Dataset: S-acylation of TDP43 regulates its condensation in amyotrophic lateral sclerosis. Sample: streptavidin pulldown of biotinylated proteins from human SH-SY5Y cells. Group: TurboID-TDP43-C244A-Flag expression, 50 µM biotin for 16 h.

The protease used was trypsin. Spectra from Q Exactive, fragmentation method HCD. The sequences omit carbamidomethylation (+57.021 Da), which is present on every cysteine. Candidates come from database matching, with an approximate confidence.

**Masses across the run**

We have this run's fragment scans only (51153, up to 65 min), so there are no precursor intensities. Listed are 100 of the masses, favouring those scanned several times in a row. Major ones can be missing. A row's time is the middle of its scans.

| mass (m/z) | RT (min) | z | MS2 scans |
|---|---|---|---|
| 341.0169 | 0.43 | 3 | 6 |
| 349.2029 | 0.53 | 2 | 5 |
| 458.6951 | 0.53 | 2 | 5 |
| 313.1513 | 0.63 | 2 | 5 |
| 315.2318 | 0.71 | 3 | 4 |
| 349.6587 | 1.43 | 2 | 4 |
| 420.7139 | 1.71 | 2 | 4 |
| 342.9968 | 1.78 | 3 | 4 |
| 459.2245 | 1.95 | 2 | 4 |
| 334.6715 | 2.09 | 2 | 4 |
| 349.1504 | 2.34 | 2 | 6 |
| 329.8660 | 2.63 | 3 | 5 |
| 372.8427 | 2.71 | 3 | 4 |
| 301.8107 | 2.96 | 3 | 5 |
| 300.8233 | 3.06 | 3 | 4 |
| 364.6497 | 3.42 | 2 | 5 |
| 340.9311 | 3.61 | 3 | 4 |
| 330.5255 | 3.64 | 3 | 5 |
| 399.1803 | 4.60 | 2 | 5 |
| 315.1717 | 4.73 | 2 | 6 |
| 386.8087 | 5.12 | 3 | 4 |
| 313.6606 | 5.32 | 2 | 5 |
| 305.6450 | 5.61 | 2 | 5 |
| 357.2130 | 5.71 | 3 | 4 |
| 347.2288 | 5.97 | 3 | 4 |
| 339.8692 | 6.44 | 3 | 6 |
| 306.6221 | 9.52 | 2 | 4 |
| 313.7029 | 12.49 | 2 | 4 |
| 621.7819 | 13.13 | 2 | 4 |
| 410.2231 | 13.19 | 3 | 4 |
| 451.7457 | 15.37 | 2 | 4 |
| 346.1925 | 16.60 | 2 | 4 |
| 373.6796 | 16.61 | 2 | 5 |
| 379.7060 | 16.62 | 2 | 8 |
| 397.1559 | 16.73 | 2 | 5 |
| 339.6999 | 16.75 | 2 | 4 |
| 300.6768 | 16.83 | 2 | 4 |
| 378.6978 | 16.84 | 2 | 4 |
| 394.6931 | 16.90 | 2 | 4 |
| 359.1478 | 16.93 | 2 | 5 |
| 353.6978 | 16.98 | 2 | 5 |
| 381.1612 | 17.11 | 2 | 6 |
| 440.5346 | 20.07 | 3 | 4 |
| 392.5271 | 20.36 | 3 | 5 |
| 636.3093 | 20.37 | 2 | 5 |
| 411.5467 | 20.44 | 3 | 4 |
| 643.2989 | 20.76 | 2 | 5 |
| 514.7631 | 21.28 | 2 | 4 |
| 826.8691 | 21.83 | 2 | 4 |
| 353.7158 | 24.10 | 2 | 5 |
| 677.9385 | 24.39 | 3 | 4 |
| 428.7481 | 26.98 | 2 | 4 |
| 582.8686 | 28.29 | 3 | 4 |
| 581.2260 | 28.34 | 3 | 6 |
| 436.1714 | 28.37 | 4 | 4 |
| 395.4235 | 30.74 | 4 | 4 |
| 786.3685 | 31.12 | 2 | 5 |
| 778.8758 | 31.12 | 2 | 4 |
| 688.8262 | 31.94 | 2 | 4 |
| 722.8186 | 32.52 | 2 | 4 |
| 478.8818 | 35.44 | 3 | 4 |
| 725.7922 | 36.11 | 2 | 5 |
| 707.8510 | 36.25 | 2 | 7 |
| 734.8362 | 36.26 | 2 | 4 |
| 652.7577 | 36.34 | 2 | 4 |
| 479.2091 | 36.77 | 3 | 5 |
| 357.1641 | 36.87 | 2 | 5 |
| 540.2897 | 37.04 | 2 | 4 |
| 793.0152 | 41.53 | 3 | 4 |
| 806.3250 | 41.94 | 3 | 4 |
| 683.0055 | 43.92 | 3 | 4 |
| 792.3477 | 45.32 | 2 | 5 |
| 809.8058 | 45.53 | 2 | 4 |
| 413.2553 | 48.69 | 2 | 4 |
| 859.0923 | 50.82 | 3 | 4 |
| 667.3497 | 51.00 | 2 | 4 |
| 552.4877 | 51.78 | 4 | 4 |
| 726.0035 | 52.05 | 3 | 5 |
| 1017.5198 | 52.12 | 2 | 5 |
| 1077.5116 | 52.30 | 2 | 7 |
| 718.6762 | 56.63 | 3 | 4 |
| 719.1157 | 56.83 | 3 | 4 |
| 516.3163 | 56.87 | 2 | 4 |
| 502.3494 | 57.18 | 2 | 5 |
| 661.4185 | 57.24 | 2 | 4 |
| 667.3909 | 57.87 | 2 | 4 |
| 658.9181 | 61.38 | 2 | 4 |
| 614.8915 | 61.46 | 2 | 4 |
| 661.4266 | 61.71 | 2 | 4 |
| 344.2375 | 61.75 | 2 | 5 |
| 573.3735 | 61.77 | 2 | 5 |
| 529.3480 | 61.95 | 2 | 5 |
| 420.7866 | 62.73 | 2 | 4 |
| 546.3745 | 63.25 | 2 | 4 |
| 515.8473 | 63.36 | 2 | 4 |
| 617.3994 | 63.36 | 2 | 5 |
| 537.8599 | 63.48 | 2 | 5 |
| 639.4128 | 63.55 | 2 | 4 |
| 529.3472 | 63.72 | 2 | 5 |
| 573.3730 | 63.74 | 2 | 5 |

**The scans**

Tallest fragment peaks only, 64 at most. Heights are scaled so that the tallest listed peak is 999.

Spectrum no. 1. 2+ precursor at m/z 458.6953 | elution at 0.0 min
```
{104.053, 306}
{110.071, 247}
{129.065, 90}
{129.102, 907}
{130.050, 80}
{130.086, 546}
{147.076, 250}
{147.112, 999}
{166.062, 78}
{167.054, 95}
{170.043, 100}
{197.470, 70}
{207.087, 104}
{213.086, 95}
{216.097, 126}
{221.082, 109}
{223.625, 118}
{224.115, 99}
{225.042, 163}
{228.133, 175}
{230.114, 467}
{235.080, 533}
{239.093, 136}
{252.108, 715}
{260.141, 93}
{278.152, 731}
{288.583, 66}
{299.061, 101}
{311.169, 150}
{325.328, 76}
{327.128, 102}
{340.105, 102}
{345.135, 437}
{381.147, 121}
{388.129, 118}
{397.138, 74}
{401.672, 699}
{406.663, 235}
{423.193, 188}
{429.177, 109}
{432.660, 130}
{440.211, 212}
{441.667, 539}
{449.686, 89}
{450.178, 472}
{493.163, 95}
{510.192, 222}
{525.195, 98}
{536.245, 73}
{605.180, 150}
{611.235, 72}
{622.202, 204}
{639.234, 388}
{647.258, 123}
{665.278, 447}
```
Interpreted peaks: 104.053 [immonium M] | 110.071 [immonium H] | 129.102 [y1-H2O] | 130.086 [y1-NH3] | 147.112 [y1] | 224.115 [a2] | 235.080 [b2-NH3] | 252.108 [b2] | 260.141 [y2-H2O] | 278.152 [y2] | 381.147 [b3] | 401.672 [y6 2+] | 449.686 [p-H2O 2+] | 450.178 [p-NH3 2+] | 493.163 [b4-NH3] | 510.192 [b4] | 525.195 [internal HEEE] | 611.235 [a5] | 622.202 [b5-NH3] | 639.234 [b5] | 665.278 [y5]
Proposed sequence: NHEEEMK
Match confidence: near certain
Could also be: none in contention

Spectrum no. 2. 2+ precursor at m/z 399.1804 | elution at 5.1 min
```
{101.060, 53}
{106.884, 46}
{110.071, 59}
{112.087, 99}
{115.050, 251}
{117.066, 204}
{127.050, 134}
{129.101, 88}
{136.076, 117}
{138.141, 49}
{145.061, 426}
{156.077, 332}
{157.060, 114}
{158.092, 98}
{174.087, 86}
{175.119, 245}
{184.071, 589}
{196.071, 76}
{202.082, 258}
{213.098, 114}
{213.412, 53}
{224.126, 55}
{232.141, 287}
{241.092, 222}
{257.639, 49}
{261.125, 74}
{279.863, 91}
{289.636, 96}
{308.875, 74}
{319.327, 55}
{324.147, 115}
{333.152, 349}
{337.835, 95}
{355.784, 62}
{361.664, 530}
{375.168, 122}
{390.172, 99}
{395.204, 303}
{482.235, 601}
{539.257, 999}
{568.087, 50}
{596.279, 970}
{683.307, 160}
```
Interpreted peaks: 112.087 [immonium R-NH3] | 115.050 [b2] | 117.066 [internal GS-CO] | 127.050 [internal GS-H2O] | 136.076 [immonium Y] | 145.061 [internal GS] | 158.092 [y1-NH3] | 174.087 [a3] | 175.119 [y1] | 184.071 [b3-H2O] | 202.082 [b3] | 232.141 [y2] | 241.092 [b4-H2O] | 261.125 [y5-H2O 2+] | 289.636 [y6-H2O 2+] | 333.152 [y7-H2O 2+] | 361.664 [y8-H2O 2+] | 390.172 [p-H2O 2+] | 395.204 [y3] | 482.235 [y4] | 539.257 [y5] | 596.279 [y6] | 683.307 [y7]
Proposed sequence: GGSGGSYGR
Match confidence: near certain
Could also be: none in contention

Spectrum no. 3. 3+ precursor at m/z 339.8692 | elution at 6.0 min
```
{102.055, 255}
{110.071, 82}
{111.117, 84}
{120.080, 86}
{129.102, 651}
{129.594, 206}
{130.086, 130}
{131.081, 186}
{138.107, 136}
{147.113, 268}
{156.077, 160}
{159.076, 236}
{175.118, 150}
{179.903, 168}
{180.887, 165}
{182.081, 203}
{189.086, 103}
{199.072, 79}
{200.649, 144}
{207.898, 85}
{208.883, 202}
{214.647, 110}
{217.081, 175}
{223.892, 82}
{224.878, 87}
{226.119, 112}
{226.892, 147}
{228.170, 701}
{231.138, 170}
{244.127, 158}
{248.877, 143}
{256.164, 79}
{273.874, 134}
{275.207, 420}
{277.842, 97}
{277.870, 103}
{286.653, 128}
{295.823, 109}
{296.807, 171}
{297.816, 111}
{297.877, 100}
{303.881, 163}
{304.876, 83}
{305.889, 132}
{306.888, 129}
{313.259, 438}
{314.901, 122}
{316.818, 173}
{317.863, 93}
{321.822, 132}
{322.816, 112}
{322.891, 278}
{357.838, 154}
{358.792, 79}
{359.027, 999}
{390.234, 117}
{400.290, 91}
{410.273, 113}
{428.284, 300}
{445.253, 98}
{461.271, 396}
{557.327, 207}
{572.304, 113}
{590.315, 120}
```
Interpreted peaks: 102.055 [immonium E] | 129.102 [y1-H2O] | 129.594 [y2-NH3 2+] | 130.086 [y1-NH3] | 138.107 [y2 2+] | 147.113 [y1] | 214.647 [b4 2+] | 228.170 [b2] | 231.138 [y4 2+] | 275.207 [y2] | 286.653 [y5-H2O 2+] | 313.259 [a3] | 390.234 [y3] | 400.290 [a4] | 410.273 [b4-H2O] | 428.284 [b4] | 461.271 [y4] | 557.327 [b5] | 572.304 [y5-H2O] | 590.315 [y5]
Proposed sequence: GK(me3)ISEADKK
Match confidence: very likely
Could also be: none in contention

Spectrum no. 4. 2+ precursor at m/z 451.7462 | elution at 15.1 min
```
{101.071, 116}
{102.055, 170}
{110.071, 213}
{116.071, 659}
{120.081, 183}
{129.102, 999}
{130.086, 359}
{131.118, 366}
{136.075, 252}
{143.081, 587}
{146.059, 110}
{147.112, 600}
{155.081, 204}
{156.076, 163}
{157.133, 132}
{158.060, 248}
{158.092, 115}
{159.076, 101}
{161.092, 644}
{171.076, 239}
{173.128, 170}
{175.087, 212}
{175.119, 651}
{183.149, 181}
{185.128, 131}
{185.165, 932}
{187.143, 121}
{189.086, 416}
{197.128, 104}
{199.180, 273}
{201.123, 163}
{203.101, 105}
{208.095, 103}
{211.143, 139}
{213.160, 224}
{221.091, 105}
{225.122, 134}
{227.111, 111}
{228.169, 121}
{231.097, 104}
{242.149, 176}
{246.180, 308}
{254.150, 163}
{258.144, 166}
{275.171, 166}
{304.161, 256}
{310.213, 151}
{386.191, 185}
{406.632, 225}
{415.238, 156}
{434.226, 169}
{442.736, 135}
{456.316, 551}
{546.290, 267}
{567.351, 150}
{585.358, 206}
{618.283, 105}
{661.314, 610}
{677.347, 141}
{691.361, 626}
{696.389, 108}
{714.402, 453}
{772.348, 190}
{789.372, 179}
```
Interpreted peaks: 102.055 [immonium E] | 129.102 [y1-H2O] | 130.086 [y1-NH3] | 147.112 [y1] | 161.092 [a2] | 171.076 [b2-H2O] | 189.086 [b2] | 228.169 [y2-H2O] | 246.180 [y2] | 310.213 [internal PIV] | 442.736 [p-H2O 2+] | 456.316 [y4] | 567.351 [y5-H2O] | 585.358 [y5] | 696.389 [y6-H2O] | 714.402 [y6]
Proposed sequence: STEEPIVK
Match confidence: near certain
Could also be: none in contention

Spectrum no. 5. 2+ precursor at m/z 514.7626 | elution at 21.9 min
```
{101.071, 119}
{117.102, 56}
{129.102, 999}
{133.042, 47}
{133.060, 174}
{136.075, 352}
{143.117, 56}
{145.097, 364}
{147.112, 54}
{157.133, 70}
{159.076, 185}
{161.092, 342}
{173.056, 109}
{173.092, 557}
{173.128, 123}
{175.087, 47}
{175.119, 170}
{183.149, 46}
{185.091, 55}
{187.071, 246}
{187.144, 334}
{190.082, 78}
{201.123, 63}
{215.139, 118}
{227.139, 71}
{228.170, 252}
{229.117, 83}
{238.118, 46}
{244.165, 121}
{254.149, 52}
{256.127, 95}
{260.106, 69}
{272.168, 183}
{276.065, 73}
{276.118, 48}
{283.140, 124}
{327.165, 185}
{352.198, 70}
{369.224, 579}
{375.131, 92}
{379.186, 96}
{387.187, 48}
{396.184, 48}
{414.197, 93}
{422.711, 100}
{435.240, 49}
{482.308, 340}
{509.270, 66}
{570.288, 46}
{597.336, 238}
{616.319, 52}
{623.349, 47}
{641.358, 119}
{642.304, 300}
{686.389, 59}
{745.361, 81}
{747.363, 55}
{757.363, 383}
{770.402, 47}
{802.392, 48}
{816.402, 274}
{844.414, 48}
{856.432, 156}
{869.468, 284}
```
Interpreted peaks: 133.042 [immonium C(cam)] | 145.097 [a2] | 173.092 [b2] | 175.119 [y1] | 244.165 [a3] | 254.149 [b3-H2O] | 272.168 [y2] | 352.198 [y3-NH3] | 369.224 [y3] | 375.131 [internal VCD] | 379.186 [y6 2+] | 482.308 [y4] | 597.336 [y5] | 856.432 [y7]
Proposed sequence: TAVCDIPPR
Match confidence: near certain
Could also be: none in contention

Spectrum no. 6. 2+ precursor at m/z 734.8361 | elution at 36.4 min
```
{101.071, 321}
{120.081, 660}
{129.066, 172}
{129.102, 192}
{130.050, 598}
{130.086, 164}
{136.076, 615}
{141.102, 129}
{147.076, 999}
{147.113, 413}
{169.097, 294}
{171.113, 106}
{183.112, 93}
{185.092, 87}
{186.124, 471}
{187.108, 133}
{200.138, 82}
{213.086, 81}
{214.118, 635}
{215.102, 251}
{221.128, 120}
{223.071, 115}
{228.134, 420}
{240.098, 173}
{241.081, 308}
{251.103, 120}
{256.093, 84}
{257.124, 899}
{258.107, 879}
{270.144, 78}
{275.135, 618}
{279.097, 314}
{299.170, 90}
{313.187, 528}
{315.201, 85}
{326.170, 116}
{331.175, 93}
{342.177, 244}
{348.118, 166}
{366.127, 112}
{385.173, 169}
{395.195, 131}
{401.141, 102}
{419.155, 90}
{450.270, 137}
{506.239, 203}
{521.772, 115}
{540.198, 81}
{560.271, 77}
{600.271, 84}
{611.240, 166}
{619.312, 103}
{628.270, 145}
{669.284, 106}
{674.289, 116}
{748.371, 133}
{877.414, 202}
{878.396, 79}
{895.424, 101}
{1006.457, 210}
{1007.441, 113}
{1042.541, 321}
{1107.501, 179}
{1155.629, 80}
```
Interpreted peaks: 120.081 [immonium F] | 129.102 [y1-H2O] | 130.086 [y1-NH3] | 147.113 [y1] | 187.108 [a2] | 215.102 [b2] | 506.239 [y4] | 619.312 [y5] | 748.371 [y6] | 877.414 [y7] | 1006.457 [y8] | 1107.501 [y9]
Proposed sequence: VDFTEEEINNMK
Match confidence: near certain
Could also be: none in contention

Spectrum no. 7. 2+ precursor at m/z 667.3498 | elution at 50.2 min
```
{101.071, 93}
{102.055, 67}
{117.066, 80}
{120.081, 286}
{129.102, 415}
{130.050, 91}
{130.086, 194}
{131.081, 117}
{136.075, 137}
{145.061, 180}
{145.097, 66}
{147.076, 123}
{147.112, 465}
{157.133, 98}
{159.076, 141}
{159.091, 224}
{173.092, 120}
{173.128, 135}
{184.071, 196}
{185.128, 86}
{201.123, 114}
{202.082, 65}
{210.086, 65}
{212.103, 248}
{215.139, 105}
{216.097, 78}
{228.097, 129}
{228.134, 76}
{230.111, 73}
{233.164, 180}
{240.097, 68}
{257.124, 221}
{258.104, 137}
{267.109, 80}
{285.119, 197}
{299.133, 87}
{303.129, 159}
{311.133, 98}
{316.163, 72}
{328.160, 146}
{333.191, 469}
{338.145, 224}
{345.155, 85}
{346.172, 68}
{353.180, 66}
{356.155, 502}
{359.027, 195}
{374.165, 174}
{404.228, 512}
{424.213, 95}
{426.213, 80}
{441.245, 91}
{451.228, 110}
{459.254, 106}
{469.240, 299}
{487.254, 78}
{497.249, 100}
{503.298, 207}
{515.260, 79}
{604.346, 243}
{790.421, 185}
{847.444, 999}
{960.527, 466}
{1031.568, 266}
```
Interpreted peaks: 117.066 [a2] | 129.102 [y1-H2O] | 130.086 [y1-NH3] | 131.081 [internal GT-CO] | 145.061 [b2] | 145.097 [internal TA-CO] | 147.112 [y1] | 157.133 [internal AL-CO] | 159.076 [internal GT] | 159.091 [immonium W] | 173.092 [internal TA] | 173.128 [internal TV-CO] | 184.071 [b3-H2O] | 185.128 [internal AL] | 201.123 [internal TV] | 202.082 [b3] | 212.103 [internal GTA-H2O] | 230.111 [internal GTA] | 285.119 [b4-H2O] | 303.129 [b4] | 316.163 [y2-NH3] | 333.191 [y2] | 345.155 [internal GWT] | 346.172 [a5] | 356.155 [b5-H2O] | 374.165 [b5] | 404.228 [y3] | 459.254 [a6] | 469.240 [b6-H2O] | 487.254 [b6] | 503.298 [y4] | 604.346 [y5] | 790.421 [y6] | 847.444 [y7] | 960.527 [y8] | 1031.568 [y9]
Proposed sequence: GSGTALGWTVAWK
Match confidence: near certain
Could also be: none in contention

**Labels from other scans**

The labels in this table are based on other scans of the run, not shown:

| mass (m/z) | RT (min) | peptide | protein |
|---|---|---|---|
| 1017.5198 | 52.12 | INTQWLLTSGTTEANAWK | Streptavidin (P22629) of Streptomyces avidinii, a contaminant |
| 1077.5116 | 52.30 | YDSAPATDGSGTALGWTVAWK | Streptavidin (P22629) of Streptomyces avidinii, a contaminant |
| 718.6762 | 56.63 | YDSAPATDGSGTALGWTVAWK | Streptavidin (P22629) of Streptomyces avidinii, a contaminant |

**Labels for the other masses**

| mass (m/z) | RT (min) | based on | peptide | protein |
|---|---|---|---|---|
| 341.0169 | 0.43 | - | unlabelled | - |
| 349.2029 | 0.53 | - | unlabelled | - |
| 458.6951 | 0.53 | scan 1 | NHEEEMK | KRT10 (or a close relative), a contaminant |
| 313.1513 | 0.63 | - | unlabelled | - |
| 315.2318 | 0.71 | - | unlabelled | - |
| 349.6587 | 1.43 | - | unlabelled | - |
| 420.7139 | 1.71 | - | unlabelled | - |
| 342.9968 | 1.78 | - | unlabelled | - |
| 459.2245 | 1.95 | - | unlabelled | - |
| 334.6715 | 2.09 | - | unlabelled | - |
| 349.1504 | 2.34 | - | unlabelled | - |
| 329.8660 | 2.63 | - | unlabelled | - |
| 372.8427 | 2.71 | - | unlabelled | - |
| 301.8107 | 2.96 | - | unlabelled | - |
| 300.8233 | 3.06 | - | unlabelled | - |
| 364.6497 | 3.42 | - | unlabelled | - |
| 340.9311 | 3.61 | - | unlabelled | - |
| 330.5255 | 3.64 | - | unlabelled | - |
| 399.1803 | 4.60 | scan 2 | GGSGGSYGR | KRT9 (or a close relative), a contaminant |
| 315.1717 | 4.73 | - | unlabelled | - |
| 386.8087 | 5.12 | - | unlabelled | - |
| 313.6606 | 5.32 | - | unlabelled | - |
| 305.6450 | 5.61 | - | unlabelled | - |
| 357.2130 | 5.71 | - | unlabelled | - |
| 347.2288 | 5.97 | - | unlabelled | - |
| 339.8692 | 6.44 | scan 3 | GK(me3)ISEADKK | HSPA1A |
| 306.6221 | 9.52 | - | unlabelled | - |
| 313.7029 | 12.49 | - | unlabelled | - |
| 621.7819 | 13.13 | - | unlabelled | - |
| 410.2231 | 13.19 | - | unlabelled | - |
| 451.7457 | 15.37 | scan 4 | STEEPIVK | CUL3 |
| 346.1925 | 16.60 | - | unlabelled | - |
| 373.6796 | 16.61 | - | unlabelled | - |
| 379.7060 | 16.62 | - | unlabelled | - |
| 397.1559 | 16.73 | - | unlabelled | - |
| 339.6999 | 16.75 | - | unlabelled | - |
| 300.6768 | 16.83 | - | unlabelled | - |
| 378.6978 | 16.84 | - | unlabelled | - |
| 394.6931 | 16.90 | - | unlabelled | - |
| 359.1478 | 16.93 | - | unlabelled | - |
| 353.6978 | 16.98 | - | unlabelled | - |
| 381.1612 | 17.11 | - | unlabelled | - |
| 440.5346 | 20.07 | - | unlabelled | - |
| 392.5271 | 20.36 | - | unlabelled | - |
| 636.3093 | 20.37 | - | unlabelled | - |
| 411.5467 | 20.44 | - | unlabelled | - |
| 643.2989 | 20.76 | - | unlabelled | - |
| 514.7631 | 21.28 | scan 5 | TAVCDIPPR | TUBB (or a close relative) |
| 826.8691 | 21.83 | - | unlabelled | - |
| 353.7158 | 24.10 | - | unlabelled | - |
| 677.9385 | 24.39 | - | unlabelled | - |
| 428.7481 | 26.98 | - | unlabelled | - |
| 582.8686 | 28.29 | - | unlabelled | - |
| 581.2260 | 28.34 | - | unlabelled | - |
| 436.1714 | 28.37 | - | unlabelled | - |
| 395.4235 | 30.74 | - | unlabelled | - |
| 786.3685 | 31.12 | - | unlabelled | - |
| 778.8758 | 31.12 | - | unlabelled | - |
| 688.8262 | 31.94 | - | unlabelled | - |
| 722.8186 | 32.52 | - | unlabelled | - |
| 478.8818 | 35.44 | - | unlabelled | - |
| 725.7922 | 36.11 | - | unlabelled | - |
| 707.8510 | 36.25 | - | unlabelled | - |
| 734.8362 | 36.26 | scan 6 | VDFTEEEINNMK | IQGAP1 |
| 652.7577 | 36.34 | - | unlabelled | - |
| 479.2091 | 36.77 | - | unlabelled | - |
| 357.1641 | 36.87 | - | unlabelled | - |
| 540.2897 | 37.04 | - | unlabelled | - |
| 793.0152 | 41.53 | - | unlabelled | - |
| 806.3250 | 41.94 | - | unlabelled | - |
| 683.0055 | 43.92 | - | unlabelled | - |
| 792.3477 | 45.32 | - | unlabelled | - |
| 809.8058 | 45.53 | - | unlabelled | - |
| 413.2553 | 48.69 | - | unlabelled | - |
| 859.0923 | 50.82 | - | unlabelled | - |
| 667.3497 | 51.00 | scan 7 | GSGTALGWTVAWK | Streptavidin (P22629) of Streptomyces avidinii, a contaminant |
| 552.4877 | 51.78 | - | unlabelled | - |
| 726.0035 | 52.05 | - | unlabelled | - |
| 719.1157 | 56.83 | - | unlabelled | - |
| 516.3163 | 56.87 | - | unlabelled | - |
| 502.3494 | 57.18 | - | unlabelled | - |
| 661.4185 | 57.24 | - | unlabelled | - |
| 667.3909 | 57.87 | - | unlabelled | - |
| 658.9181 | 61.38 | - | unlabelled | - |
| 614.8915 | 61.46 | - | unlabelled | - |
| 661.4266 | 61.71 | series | likely a PEG-type polymer or detergent, one of a series with steps of C2H4O | - |
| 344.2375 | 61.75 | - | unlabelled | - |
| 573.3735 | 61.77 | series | likely a PEG-type polymer or detergent, one of a series with steps of C2H4O | - |
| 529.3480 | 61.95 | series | likely a PEG-type polymer or detergent, one of a series with steps of C2H4O | - |
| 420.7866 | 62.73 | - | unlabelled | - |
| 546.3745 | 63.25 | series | likely a PEG-type polymer or detergent, one of a series with steps of C2H4O | - |
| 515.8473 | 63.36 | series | likely a PEG-type polymer or detergent, one of a series with steps of C2H4O | - |
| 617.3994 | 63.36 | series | likely a PEG-type polymer or detergent, one of a series with steps of C2H4O | - |
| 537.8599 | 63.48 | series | likely a PEG-type polymer or detergent, one of a series with steps of C2H4O | - |
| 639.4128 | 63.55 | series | likely a PEG-type polymer or detergent, one of a series with steps of C2H4O | - |
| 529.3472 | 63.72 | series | likely a PEG-type polymer or detergent, one of a series with steps of C2H4O | - |
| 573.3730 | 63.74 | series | likely a PEG-type polymer or detergent, one of a series with steps of C2H4O | - |

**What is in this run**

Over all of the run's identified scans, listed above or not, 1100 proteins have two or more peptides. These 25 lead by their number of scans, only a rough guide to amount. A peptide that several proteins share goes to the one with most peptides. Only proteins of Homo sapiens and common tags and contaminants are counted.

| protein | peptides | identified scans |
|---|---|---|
| Streptavidin (P22629, Streptomyces avidinii), a common contaminant | 76 | 1063 |
| Heat shock 70 kDa protein 1A (HSPA1A, P0DMV8) | 65 | 277 |
| Neuroblast differentiation-associated protein AHNAK (AHNAK, Q09666) | 127 | 176 |
| Filamin-A (FLNA, P21333) | 103 | 139 |
| Keratin, type II cytoskeletal 1 (KRT1, P04264), a common contaminant | 45 | 136 |
| Actin, cytoplasmic 2 (ACTG1, P63261) (or a close relative) | 29 | 120 |
| Myosin-9 (MYH9, P35579) | 81 | 117 |
| Heat shock protein HSP 90-beta (HSP90AB1, P08238) | 39 | 117 |
| Heat shock cognate 71 kDa protein (HSPA8, P11142) | 34 | 116 |
| Elongation factor 2 (EEF2, P13639) | 49 | 111 |
| Heterogeneous nuclear ribonucleoprotein M (HNRNPM, P52272) | 49 | 103 |
| Keratin, type I cytoskeletal 10 (KRT10, P13645), a common contaminant | 37 | 102 |
| Trypsin (P00761, Sus scrofa), a common contaminant | 13 | 97 |
| Albumin (ALB, P02769, Bos taurus), a common contaminant | 42 | 88 |
| Keratin, type I cytoskeletal 9 (KRT9, P35527), a common contaminant | 33 | 84 |
| T-complex protein 1 subunit theta (CCT8, P50990) | 37 | 77 |
| Elongation factor 1-alpha 1 (EEF1A1, P68104) (or a close relative) | 29 | 70 |
| Heterogeneous nuclear ribonucleoprotein A1 (HNRNPA1, P09651) (or a close relative) | 29 | 70 |
| Tubulin beta chain (TUBB, P07437) | 27 | 68 |
| Tubulin alpha-1B chain (TUBA1B, P68363) (or a close relative) | 28 | 64 |
| ATP-dependent RNA helicase A (DHX9, Q08211) | 39 | 63 |
| Far upstream element-binding protein 2 (KHSRP, Q92945) | 32 | 63 |
| L-lactate dehydrogenase B chain (LDHB, P07195) | 17 | 62 |
| Nuclear mitotic apparatus protein 1 (NUMA1, Q14980) | 53 | 58 |
| L-lactate dehydrogenase A chain (LDHA, P00338) | 24 | 57 |